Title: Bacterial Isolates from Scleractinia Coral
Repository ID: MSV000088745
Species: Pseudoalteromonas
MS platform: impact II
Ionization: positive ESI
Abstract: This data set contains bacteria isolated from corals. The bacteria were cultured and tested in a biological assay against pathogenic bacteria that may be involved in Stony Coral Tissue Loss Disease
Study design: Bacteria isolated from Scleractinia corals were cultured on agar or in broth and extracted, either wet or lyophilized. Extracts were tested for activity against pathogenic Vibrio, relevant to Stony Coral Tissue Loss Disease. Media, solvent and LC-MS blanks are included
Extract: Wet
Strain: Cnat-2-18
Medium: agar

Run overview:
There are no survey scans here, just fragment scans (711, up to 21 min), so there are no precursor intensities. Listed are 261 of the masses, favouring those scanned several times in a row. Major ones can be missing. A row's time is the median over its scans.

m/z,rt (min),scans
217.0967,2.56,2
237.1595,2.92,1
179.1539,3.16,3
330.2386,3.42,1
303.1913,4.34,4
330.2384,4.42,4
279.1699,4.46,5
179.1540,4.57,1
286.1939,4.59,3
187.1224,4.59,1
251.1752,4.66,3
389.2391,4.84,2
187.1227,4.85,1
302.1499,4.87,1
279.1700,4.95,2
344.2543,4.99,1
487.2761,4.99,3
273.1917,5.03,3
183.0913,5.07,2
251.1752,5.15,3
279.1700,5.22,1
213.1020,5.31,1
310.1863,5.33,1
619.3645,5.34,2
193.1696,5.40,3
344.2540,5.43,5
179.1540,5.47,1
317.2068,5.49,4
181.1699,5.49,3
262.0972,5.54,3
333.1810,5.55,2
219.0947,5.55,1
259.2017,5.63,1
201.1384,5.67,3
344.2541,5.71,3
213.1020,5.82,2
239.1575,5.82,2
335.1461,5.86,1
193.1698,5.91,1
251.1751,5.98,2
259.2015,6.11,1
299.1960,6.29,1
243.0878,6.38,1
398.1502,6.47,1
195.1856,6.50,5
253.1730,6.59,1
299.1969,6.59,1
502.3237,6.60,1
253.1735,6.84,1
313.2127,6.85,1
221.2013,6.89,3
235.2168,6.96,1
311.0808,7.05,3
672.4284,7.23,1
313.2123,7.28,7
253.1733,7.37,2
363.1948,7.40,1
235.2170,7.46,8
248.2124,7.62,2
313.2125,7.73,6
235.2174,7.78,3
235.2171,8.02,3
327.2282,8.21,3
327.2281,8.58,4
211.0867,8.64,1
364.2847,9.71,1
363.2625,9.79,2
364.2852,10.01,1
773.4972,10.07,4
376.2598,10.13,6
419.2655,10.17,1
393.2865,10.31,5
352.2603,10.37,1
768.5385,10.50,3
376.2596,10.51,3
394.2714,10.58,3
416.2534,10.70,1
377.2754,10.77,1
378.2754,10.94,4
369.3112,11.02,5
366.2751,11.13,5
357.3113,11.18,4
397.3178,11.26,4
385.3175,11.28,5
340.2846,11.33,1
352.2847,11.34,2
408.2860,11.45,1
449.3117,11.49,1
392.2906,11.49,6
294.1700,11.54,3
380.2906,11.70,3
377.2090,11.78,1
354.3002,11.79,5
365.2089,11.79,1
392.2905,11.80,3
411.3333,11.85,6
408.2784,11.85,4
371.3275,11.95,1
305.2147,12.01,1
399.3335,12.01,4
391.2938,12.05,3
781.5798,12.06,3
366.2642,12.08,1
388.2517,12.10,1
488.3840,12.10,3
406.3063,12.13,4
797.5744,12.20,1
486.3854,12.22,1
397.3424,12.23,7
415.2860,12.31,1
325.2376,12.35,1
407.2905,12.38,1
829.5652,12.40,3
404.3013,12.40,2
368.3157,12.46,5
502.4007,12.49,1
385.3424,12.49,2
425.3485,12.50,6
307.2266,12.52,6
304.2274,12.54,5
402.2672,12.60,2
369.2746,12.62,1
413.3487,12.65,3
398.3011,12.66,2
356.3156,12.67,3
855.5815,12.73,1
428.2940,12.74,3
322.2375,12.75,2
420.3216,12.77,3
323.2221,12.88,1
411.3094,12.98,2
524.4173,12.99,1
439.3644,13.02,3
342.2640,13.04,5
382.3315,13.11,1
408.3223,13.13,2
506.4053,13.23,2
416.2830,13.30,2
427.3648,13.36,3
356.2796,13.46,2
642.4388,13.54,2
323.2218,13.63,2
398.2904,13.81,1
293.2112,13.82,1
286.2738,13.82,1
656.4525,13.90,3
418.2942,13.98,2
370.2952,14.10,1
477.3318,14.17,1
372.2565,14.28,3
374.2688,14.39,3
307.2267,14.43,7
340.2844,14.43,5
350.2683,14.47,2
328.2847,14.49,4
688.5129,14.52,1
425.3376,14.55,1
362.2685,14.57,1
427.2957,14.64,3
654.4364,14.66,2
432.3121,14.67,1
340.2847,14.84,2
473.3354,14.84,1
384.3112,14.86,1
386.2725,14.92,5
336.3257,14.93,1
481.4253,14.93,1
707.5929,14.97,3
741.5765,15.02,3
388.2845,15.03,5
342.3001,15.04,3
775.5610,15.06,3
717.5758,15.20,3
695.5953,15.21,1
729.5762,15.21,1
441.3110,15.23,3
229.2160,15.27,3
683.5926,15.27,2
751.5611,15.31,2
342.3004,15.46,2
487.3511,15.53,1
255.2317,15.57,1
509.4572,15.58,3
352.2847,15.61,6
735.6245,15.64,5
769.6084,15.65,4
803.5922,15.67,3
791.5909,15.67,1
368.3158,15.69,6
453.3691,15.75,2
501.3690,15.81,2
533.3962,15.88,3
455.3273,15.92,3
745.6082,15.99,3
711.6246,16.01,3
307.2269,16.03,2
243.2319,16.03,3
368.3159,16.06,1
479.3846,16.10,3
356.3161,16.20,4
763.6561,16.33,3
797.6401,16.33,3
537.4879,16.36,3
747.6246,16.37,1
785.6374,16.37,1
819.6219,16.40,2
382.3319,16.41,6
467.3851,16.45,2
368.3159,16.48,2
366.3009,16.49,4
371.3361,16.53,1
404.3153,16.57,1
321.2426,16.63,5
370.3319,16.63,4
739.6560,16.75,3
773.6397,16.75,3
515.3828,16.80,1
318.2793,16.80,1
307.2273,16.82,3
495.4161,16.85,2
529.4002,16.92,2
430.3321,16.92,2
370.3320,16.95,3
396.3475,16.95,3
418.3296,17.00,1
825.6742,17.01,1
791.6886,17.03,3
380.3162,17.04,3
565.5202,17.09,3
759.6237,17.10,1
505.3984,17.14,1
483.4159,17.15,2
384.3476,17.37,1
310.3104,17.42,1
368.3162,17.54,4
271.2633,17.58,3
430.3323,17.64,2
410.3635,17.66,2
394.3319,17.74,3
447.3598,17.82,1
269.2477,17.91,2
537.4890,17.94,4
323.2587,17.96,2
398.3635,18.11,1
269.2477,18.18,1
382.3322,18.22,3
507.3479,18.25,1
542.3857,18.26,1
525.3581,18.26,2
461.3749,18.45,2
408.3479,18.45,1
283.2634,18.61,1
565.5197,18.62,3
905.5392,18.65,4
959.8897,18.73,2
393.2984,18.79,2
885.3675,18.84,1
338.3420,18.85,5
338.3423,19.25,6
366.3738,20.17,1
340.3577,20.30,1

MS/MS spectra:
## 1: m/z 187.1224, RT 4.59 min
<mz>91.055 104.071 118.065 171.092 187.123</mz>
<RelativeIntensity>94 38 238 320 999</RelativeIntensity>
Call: Likely 5-phenyl-2-propan-2-yl-1H-imidazole, CC(C)c1ncc(-c2ccccc2)[nH]1 (C12H14N2, [M+H]+). Confidence 0.72.
Peaks:
- 91.055 C7H7+ (loss of C5H8N2)
- 118.065 C8H8N+ (loss of C4H7N)
- 171.092 C11H11N2+ (loss of CH4)
- 187.123 C12H15N2+ (precursor)
Ranked candidates for C12H14N2 [M+H]+:
- 5-phenyl-2-propan-2-yl-1H-imidazole, CC(C)c1ncc(-c2ccccc2)[nH]1 (72%)
- none of these (28%)

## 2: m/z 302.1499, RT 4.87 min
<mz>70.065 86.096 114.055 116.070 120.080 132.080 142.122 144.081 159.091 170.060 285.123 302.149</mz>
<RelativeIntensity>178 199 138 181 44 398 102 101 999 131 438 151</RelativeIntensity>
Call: trp-pro, NC(Cc1c[nH]c2ccccc12)C(=O)N1CCCC1C(=O)O or a close isomer (C16H19N3O3, [M+H]+). Confidence 0.92.
Peaks:
- 70.065 C4H8N+
- 86.096 C5H12N+
- 114.055 C5H8NO2+
- 116.070 C5H10NO2+
- 120.080 C8H10N+
- 132.080 C9H10N+
- 142.122 C8H16NO+
- 144.081 C10H10N+
- 159.091 C10H11N2+
- 170.060 C11H8NO+
- 285.123 C16H17N2O3+ (loss of NH3)
- 302.149 C16H20N3O3+ (precursor)

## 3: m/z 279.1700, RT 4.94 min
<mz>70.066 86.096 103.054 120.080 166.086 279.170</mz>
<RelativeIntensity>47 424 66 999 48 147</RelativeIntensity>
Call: [M+H]+ of C15H22N2O3; a weak lead is H-Phe-Leu-OH, CC(C)CC(NC(=O)C(N)Cc1ccccc1)C(=O)O or something close to it. Confidence 0.54.
Peaks:
- 70.066 C4H8N+
- 86.096 C5H12N+
- 103.054 C8H7+
- 120.080 C8H10N+
- 166.086 C9H12NO2+
- 279.170 C15H23N2O3+ (precursor)

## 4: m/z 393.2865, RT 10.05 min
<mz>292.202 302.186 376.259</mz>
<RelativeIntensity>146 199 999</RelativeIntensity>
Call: [M+NH4]+ of C21H33N3O3; best candidate, uncertain: CC(C)(C)C(=O)Nc1cc(NC(=O)C(C)(C)C)cc(NC(=O)C(C)(C)C)c1. Confidence 0.65.
Peaks:
- 292.202 C16H26N3O2+
- 302.186 C19H26O3+•
- 376.259 C21H34N3O3+ (loss of NH3)
Ranked candidates for C21H33N3O3 [M+NH4]+:
- CC(C)(C)C(=O)Nc1cc(NC(=O)C(C)(C)C)cc(NC(=O)C(C)(C)C)c1 (65%)
- none of these (35%)

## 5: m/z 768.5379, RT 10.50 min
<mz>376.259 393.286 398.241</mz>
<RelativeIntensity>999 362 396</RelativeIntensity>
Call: [2M+NH4]+ of C21H33N3O3; best candidate, uncertain: CC(C)(C)C(=O)Nc1cc(NC(=O)C(C)(C)C)cc(NC(=O)C(C)(C)C)c1. Confidence 0.65. Likely class: Benzene and substituted derivatives. Another ion of the same compound would help confirm this.
Peaks:
- 376.259 C21H34N3O3+
- 393.286 C21H37N4O3+

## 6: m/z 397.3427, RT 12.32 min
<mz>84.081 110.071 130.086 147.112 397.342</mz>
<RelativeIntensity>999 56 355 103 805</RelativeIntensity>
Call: Probably FA 17:1 amide of lysine, C23H44N2O3, as [M+H]+. Confidence 0.78.
Peaks:
- 84.081 C5H10N+
- 130.086 C6H12NO2+
- 147.112 C6H15N2O2+
- 397.342 C23H45N2O3+ (precursor)

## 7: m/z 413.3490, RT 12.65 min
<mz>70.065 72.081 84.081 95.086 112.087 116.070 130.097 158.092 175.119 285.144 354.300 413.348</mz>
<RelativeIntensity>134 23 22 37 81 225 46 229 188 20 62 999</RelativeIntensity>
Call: Level 3: C22H44N4O3 | [M+H]+ | C16:0 N-Acyl Arginine or isomer | C(CCCCCCCCCCCCC)CC(=O)NC(CCCN=C(N)N)C(=O)O The spectrum does not place double bonds or branches.
Peaks:
- 70.065 C4H8N+
- 72.081 C4H10N+
- 95.086 C7H11+
- 112.087 C5H10N3+
- 116.070 C5H10NO2+
- 130.097 C5H12N3O+
- 158.092 C6H12N3O2+
- 175.119 C6H15N4O2+
- 354.300 C21H40NO3+ (loss of CH5N3)
- 413.348 C22H45N4O3+ (precursor)

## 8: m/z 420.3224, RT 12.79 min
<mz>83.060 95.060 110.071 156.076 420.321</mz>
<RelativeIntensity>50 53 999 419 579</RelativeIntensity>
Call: A weak lead: FA 18:1 amide of histidine, C24H41N3O3, [M+H]+. Confidence 0.55.
Peaks:
- 83.060 C4H7N2+
- 95.060 C5H7N2+
- 110.071 C5H8N3+
- 156.076 C6H10N3O2+
- 420.321 C24H42N3O3+ (precursor)

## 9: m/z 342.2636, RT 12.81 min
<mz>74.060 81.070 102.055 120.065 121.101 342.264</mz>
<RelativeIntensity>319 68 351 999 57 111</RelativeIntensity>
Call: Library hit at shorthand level: FA 15:1 amide of threonine | C19H35NO4 | [M+H]+.
Peaks:
- 74.060 C3H8NO+
- 81.070 C6H9+
- 102.055 C4H8NO2+
- 120.065 C4H10NO3+
- 121.101 C9H13+
- 342.264 C19H36NO4+ (precursor)

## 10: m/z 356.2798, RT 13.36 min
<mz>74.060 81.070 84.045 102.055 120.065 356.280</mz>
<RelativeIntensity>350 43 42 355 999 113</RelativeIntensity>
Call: FA 16:1 amide of threonine, C20H37NO4, [M+H]+ (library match). Ambiguous: FA 16:1 amide of homoserine fits too.
Peaks:
- 74.060 C3H8NO+
- 81.070 C6H9+
- 84.045 C4H6NO+
- 102.055 C4H8NO2+
- 120.065 C4H10NO3+
- 356.280 C20H38NO4+ (precursor)

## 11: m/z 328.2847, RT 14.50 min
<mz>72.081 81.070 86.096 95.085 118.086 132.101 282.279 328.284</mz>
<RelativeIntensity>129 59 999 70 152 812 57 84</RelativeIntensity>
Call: Level 2: C19H37NO3 | [M+H]+ | CCCCCCCCCCCCC(=O)NC(CC(C)C)C(=O)O Chain isomers are possible.
Peaks:
- 81.070 C6H9+
- 86.096 C5H12N+
- 95.085 C7H11+
- 132.101 C6H14NO2+
- 328.284 C19H38NO3+ (precursor)

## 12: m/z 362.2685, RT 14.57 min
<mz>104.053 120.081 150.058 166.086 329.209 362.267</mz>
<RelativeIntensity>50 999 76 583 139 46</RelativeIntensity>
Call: [M+H]+ of C22H35NO3; a weak lead is methyl (2S)-2-(dodecanoylamino)-3-phenylpropanoate, CCCCCCCCCCCC(=O)NC(Cc1ccccc1)C(=O)OC or something close to it. Confidence 0.51.
Peaks:
- 120.081 C8H10N+
- 166.086 C9H12NO2+
- 362.267 C22H36NO3+ (precursor)

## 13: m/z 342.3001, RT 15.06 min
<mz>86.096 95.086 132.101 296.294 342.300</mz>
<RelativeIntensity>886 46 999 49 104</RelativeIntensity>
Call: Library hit: Leu-C14:0; C20H39NO3; [M+H]+; CCCCCCCCCCCCCC(=O)NC(CC(C)C)C(=O)O. The spectrum does not place double bonds or branches.
Peaks:
- 86.096 C5H12N+
- 95.086 C7H11+
- 132.101 C6H14NO2+
- 296.294 C19H38NO+ (loss of CH2O2)
- 342.300 C20H40NO3+ (precursor)

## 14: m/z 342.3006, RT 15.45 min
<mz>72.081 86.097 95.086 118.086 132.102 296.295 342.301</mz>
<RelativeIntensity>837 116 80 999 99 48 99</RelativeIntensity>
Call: [M+H]+ of C20H39NO3; a weak lead is 2-(pentadecanoylamino)pentanoic acid, CCCCCCCCCCCCCCC(=O)NC(CCC)C(=O)O or something close to it. Confidence 0.52. Likely class: Carboxylic acids and derivatives.
Peaks:
- 72.081 C4H10N+
- 86.097 C5H12N+
- 95.086 C7H11+
- 118.086 C5H12NO2+
- 132.102 C6H14NO2+
- 296.295 C19H38NO+ (loss of CH2O2)
- 342.301 C20H40NO3+ (precursor)
Ranked candidates for C20H39NO3 [M+H]+:
- 2-(pentadecanoylamino)pentanoic acid, CCCCCCCCCCCCCCC(=O)NC(CCC)C(=O)O (35%)
- none of these (65%)

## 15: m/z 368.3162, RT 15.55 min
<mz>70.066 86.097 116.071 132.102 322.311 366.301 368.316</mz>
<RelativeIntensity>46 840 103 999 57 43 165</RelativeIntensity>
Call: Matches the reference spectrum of FA 16:1 amide of leucine: C22H41NO3, ion [M+H]+.
Peaks:
- 86.097 C5H12N+
- 132.102 C6H14NO2+
- 322.311 C21H40NO+ (loss of CH2O2)
- 368.316 C22H42NO3+ (precursor)

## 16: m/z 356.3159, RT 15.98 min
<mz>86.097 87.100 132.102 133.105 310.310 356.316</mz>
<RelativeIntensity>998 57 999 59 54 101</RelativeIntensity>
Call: [M+H]+ of C21H41NO3; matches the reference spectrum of C(CC)CCCCCCCCCCCC(=O)NC(CC(C)C)C(=O)O. Chain isomers are possible.
Peaks:
- 86.097 C5H12N+
- 132.102 C6H14NO2+
- 356.316 C21H42NO3+ (precursor)

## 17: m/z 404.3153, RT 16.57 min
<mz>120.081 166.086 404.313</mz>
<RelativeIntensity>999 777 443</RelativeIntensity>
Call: Likely Phe-C16:0, CCCCCCCCCCCCCCCC(=O)NC(Cc1ccccc1)C(=O)O or a close isomer (C25H41NO3, [M+H]+). Confidence 0.83.
Peaks:
- 120.081 C8H10N+
- 166.086 C9H12NO2+
- 404.313 C25H42NO3+ (precursor)

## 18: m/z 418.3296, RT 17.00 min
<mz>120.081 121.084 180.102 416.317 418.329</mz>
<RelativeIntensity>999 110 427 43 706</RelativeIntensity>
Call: Probably FA 18:1 amide of leucine, C24H45NO3, as [M+Na]+. Another ion of the same compound would help confirm this. Confidence 0.77.
Peaks:
- 120.081 C8H10N+
- 180.102 C10H14NO2+
- 418.329 C24H45NNaO3+ (precursor)

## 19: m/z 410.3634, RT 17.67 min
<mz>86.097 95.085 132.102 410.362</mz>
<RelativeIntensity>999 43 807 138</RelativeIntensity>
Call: A weak lead: FA 19:1 amide of leucine, C25H47NO3, [M+H]+. Confidence 0.51.
Peaks:
- 86.097 C5H12N+
- 95.085 C7H11+
- 132.102 C6H14NO2+
- 410.362 C25H48NO3+ (precursor)

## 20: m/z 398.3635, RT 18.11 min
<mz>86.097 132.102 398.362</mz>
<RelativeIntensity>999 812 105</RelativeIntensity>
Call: [M+H]+ of C24H47NO3; a weak lead is 4-methyl-2-(octadecanoylamino)pentanoic acid, CCCCCCCCCCCCCCCCCC(=O)NC(CC(C)C)C(=O)O or something close to it. Confidence 0.53.
Peaks:
- 86.097 C5H12N+
- 132.102 C6H14NO2+
- 398.362 C24H48NO3+ (precursor)
Ranked candidates for C24H47NO3 [M+H]+:
- 4-methyl-2-(octadecanoylamino)pentanoic acid, CCCCCCCCCCCCCCCCCC(=O)NC(CC(C)C)C(=O)O (24%)
- 2-(octadecanoylamino)hexanoic acid, CCCCCCCCCCCCCCCCCC(=O)NC(CCCC)C(=O)O (13%)
- 3-methyl-2-(octadecanoylamino)pentanoic acid, CCCCCCCCCCCCCCCCCC(=O)NC(C(=O)O)C(C)CC (9%)
- none of these (54%)

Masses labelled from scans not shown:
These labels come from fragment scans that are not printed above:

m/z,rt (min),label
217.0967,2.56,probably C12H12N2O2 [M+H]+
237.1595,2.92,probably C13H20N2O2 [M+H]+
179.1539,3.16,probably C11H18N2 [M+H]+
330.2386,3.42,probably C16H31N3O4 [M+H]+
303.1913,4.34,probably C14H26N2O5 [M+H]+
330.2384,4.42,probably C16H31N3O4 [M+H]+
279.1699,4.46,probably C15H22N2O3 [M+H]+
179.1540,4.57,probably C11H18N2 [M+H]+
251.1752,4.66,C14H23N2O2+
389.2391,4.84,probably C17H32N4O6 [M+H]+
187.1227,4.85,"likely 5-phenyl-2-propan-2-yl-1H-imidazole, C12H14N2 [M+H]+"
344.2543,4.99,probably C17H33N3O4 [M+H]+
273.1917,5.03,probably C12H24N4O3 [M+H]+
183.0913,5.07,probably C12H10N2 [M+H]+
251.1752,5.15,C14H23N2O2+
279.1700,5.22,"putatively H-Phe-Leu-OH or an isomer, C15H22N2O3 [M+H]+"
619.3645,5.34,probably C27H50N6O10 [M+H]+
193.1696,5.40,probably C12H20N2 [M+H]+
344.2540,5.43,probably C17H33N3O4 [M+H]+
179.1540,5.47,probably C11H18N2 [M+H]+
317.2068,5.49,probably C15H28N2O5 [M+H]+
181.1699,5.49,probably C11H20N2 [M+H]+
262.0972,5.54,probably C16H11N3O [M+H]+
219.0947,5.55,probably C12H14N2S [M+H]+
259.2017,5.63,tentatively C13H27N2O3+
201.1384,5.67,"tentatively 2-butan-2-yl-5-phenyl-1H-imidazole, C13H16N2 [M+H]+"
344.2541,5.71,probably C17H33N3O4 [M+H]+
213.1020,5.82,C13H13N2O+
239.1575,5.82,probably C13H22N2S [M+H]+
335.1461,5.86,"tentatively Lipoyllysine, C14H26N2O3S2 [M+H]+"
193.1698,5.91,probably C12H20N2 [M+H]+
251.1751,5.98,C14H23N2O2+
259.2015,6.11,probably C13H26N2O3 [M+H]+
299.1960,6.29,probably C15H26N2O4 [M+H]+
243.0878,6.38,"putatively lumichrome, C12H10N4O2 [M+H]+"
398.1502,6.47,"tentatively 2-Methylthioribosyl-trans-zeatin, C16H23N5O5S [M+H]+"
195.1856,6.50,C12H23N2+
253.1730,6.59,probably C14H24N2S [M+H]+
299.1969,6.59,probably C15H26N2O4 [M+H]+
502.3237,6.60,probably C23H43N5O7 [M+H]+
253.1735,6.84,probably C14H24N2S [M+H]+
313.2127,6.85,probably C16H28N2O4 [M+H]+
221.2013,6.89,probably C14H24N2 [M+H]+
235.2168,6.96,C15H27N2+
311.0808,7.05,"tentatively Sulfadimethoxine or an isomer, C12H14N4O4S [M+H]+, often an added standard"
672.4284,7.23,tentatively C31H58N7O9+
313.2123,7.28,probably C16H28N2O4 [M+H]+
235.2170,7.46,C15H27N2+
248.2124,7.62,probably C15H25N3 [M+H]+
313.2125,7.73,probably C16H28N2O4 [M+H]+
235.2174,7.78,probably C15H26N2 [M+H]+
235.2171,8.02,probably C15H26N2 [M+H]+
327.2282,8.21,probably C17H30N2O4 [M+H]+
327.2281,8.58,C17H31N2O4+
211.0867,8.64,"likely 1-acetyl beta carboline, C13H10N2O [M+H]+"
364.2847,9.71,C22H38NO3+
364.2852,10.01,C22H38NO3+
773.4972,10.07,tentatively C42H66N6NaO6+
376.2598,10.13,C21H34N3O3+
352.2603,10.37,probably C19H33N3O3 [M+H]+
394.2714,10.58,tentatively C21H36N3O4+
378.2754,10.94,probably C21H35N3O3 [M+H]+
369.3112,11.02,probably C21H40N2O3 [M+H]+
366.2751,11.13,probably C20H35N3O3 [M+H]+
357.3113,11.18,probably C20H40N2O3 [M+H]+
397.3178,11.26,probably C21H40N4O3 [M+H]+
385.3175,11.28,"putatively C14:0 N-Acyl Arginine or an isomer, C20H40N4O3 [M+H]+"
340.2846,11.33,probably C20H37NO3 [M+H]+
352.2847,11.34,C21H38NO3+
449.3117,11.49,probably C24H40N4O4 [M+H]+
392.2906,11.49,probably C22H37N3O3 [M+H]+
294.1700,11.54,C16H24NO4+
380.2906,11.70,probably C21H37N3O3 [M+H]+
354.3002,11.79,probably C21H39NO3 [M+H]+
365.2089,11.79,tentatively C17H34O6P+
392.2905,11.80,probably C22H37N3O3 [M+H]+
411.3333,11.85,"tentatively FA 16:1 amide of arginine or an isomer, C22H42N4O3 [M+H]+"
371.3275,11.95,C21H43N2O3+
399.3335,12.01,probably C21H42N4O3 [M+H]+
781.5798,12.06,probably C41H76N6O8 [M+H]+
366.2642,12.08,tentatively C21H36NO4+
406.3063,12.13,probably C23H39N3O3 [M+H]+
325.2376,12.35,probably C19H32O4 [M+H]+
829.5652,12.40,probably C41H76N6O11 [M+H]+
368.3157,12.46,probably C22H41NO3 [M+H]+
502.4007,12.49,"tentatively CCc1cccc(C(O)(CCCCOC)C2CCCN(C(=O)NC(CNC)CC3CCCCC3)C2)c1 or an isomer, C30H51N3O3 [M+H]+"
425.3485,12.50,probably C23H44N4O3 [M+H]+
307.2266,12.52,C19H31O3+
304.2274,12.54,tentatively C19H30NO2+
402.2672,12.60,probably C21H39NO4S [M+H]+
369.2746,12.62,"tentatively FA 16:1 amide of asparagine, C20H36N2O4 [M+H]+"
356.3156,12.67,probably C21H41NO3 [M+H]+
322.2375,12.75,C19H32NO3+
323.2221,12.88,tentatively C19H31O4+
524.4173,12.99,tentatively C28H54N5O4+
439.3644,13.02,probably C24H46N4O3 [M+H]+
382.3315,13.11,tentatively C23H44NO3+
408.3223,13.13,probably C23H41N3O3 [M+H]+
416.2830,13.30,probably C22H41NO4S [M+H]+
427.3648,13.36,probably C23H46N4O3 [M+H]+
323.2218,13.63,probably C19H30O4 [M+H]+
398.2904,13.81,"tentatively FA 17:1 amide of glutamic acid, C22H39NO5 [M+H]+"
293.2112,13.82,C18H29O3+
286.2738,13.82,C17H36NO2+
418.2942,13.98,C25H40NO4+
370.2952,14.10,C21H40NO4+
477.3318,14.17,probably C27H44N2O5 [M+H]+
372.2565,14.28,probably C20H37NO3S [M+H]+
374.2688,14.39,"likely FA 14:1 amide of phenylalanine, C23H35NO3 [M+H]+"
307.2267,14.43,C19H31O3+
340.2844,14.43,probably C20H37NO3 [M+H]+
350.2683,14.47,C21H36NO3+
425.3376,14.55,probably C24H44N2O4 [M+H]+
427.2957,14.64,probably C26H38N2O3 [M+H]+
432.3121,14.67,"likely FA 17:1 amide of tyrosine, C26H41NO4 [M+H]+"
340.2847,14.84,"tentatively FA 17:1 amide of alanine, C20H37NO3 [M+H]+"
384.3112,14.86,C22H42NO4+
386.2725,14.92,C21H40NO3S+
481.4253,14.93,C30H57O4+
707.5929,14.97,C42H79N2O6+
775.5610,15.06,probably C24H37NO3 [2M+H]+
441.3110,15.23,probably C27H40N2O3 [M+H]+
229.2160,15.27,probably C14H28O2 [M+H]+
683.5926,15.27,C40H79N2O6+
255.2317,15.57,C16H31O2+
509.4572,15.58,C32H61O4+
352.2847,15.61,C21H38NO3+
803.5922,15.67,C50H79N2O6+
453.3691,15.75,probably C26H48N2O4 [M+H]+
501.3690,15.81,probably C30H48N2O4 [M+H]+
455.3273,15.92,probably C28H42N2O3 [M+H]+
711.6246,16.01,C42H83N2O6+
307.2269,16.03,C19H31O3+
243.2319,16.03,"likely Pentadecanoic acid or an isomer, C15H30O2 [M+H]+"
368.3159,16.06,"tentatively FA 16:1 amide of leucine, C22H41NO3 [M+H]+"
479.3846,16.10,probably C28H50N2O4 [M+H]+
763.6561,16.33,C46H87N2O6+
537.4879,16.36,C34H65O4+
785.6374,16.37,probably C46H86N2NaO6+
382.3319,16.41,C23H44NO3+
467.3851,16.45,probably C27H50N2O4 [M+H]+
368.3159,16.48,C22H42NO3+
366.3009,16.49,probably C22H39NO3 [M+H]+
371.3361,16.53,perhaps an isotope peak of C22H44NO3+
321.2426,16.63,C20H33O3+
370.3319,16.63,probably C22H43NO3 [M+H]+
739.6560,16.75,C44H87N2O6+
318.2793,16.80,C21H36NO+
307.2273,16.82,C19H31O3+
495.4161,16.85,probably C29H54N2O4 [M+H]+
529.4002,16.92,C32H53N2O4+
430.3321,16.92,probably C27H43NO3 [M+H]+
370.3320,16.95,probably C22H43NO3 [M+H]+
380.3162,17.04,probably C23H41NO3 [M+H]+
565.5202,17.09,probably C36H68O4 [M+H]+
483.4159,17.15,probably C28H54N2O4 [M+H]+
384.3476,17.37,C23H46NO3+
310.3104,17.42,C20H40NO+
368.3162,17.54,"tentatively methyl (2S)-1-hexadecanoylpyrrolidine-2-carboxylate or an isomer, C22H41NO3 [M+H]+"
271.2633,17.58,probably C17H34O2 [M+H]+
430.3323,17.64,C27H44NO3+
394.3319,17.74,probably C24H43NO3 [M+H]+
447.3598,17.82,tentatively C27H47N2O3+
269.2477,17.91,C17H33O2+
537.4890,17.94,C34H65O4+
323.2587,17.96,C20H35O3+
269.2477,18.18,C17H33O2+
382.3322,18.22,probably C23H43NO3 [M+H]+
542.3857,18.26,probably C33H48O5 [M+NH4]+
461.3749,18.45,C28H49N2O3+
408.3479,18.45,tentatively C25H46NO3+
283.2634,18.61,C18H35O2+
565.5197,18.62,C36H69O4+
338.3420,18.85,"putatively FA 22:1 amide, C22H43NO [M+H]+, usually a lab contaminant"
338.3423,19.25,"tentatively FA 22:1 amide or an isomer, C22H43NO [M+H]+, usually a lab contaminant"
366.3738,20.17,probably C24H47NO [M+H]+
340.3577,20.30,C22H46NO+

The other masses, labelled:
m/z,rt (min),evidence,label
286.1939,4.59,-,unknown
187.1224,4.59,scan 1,"likely 5-phenyl-2-propan-2-yl-1H-imidazole, C12H14N2 [M+H]+"
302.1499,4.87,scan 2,"trp-pro or an isomer, C16H19N3O3 [M+H]+"
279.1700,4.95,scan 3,"tentatively H-Phe-Leu-OH or an isomer, C15H22N2O3 [M+H]+"
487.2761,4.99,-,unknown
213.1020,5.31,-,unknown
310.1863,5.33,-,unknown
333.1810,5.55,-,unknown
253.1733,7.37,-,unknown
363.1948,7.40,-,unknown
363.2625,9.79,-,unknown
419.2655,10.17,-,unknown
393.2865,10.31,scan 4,"tentatively CC(C)(C)C(=O)Nc1cc(NC(=O)C(C)(C)C)cc(NC(=O)C(C)(C)C)c1, C21H33N3O3 [M+NH4]+, usually a lab contaminant"
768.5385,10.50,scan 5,"tentatively CC(C)(C)C(=O)Nc1cc(NC(=O)C(C)(C)C)cc(NC(=O)C(C)(C)C)c1, C21H33N3O3 [2M+NH4]+, usually a lab contaminant"
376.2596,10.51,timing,"probably [M+H]+ of the molecule that gives 768.5385 (C21H33N3O3), usually a lab contaminant"
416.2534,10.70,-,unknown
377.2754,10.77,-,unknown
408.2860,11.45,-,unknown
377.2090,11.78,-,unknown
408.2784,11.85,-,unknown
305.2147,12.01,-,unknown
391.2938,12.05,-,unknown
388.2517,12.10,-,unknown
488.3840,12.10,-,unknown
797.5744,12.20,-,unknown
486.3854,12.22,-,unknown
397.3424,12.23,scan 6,"likely FA 17:1 amide of lysine, C23H44N2O3 [M+H]+"
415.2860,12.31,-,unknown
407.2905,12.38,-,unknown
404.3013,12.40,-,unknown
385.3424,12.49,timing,probably [M+NH4]+ of the molecule that gives 368.3157 (C22H41NO3)
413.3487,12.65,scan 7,"tentatively C16:0 N-Acyl Arginine or an isomer, C22H44N4O3 [M+H]+"
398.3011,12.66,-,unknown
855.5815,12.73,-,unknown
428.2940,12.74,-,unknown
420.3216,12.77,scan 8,"tentatively FA 18:1 amide of histidine, C24H41N3O3 [M+H]+"
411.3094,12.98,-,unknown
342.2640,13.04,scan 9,"putatively FA 15:1 amide of threonine, C19H35NO4 [M+H]+"
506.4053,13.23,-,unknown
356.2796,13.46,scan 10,"putatively FA 16:1 amide of threonine or an isomer, C20H37NO4 [M+H]+"
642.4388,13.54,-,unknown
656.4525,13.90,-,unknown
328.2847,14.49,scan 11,"putatively CCCCCCCCCCCCC(=O)NC(CC(C)C)C(=O)O or an isomer, C19H37NO3 [M+H]+"
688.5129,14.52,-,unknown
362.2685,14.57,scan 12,"tentatively methyl (2S)-2-(dodecanoylamino)-3-phenylpropanoate or an isomer, C22H35NO3 [M+H]+"
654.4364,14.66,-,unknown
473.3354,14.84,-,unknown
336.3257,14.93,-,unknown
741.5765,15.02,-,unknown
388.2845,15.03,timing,probably [M+H]+ of the molecule that gives 775.5610 (C24H37NO3)
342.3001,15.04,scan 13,"putatively Leu-C14:0 or an isomer, C20H39NO3 [M+H]+"
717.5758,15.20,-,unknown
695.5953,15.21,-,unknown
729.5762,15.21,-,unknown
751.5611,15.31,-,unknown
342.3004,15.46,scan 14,"tentatively 2-(pentadecanoylamino)pentanoic acid or an isomer, C20H39NO3 [M+H]+"
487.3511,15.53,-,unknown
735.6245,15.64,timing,probably [2M+H]+ of the molecule that gives 368.3158 (putatively FA 16:1 amide of leucine)
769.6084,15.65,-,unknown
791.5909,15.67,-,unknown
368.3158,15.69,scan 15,"putatively FA 16:1 amide of leucine, C22H41NO3 [M+H]+"
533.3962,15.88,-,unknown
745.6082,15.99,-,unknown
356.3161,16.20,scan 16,"putatively CCCCCCCCCCCCCCC(=O)NC(CC(C)C)C(=O)O or an isomer, C21H41NO3 [M+H]+"
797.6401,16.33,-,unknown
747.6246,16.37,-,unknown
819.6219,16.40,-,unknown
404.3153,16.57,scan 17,"likely Phe-C16:0 or an isomer, C25H41NO3 [M+H]+"
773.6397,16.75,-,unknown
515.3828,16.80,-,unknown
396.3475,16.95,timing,probably [M+H]+ of the molecule that gives 418.3296 (likely FA 18:1 amide of leucine)
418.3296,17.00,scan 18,"likely FA 18:1 amide of leucine, C24H45NO3 [M+Na]+"
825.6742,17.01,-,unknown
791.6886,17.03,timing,probably [2M+H]+ of the molecule that gives 418.3296 (likely FA 18:1 amide of leucine)
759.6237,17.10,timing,probably [2M+H]+ of the molecule that gives 380.3162 (C23H41NO3)
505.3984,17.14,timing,probably [M+Na]+ of the molecule that gives 483.4159 (C28H54N2O4)
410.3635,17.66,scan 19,"tentatively FA 19:1 amide of leucine, C25H47NO3 [M+H]+"
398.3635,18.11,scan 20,"tentatively 4-methyl-2-(octadecanoylamino)pentanoic acid or an isomer, C24H47NO3 [M+H]+"
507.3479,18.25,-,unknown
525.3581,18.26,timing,probably [M+H]+ of the molecule that gives 542.3857 (C33H48O5)
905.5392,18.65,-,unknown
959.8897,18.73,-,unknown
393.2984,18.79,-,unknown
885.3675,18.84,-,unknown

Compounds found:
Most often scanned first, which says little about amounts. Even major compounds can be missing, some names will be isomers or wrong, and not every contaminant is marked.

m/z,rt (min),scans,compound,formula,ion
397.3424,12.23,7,likely FA 17:1 amide of lysine,C23H44N2O3,[M+H]+
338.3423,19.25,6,"tentatively FA 22:1 amide or an isomer, usually a lab contaminant",C22H43NO,[M+H]+
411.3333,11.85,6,tentatively FA 16:1 amide of arginine or an isomer,C22H42N4O3,[M+H]+
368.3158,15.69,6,putatively FA 16:1 amide of leucine,C22H41NO3,[M+H]+
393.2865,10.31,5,"tentatively CC(C)(C)C(=O)Nc1cc(NC(=O)C(C)(C)C)cc(NC(=O)C(C)(C)C)c1, usually a lab contaminant",C21H33N3O3,[M+NH4]+
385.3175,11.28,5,putatively C14:0 N-Acyl Arginine or an isomer,C20H40N4O3,[M+H]+
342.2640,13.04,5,putatively FA 15:1 amide of threonine,C19H35NO4,[M+H]+
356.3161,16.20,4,putatively CCCCCCCCCCCCCCC(=O)NC(CC(C)C)C(=O)O or an isomer,C21H41NO3,[M+H]+
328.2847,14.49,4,putatively CCCCCCCCCCCCC(=O)NC(CC(C)C)C(=O)O or an isomer,C19H37NO3,[M+H]+
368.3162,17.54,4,tentatively methyl (2S)-1-hexadecanoylpyrrolidine-2-carboxylate or an isomer,C22H41NO3,[M+H]+
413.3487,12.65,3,tentatively C16:0 N-Acyl Arginine or an isomer,C22H44N4O3,[M+H]+
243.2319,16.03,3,likely Pentadecanoic acid or an isomer,C15H30O2,[M+H]+
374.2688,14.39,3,likely FA 14:1 amide of phenylalanine,C23H35NO3,[M+H]+
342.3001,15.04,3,putatively Leu-C14:0 or an isomer,C20H39NO3,[M+H]+
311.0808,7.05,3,"tentatively Sulfadimethoxine or an isomer, often an added standard",C12H14N4O4S,[M+H]+
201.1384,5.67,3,tentatively 2-butan-2-yl-5-phenyl-1H-imidazole,C13H16N2,[M+H]+
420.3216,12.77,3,tentatively FA 18:1 amide of histidine,C24H41N3O3,[M+H]+
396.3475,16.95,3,likely FA 18:1 amide of leucine,C24H45NO3,probably [M+H]+
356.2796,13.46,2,putatively FA 16:1 amide of threonine or an isomer,C20H37NO4,[M+H]+
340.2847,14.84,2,tentatively FA 17:1 amide of alanine,C20H37NO3,[M+H]+
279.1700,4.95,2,tentatively H-Phe-Leu-OH or an isomer,C15H22N2O3,[M+H]+
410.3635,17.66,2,tentatively FA 19:1 amide of leucine,C25H47NO3,[M+H]+
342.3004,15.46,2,tentatively 2-(pentadecanoylamino)pentanoic acid or an isomer,C20H39NO3,[M+H]+
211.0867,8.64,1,likely 1-acetyl beta carboline,C13H10N2O,[M+H]+
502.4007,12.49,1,tentatively CCc1cccc(C(O)(CCCCOC)C2CCCN(C(=O)NC(CNC)CC3CCCCC3)C2)c1 or an isomer,C30H51N3O3,[M+H]+
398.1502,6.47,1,tentatively 2-Methylthioribosyl-trans-zeatin,C16H23N5O5S,[M+H]+
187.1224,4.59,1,likely 5-phenyl-2-propan-2-yl-1H-imidazole,C12H14N2,[M+H]+
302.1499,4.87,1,trp-pro or an isomer,C16H19N3O3,[M+H]+
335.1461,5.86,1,tentatively Lipoyllysine,C14H26N2O3S2,[M+H]+
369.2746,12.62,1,tentatively FA 16:1 amide of asparagine,C20H36N2O4,[M+H]+
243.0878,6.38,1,putatively lumichrome,C12H10N4O2,[M+H]+
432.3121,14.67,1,likely FA 17:1 amide of tyrosine,C26H41NO4,[M+H]+
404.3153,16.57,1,likely Phe-C16:0 or an isomer,C25H41NO3,[M+H]+
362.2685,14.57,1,tentatively methyl (2S)-2-(dodecanoylamino)-3-phenylpropanoate or an isomer,C22H35NO3,[M+H]+
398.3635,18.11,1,tentatively 4-methyl-2-(octadecanoylamino)pentanoic acid or an isomer,C24H47NO3,[M+H]+
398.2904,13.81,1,tentatively FA 17:1 amide of glutamic acid,C22H39NO5,[M+H]+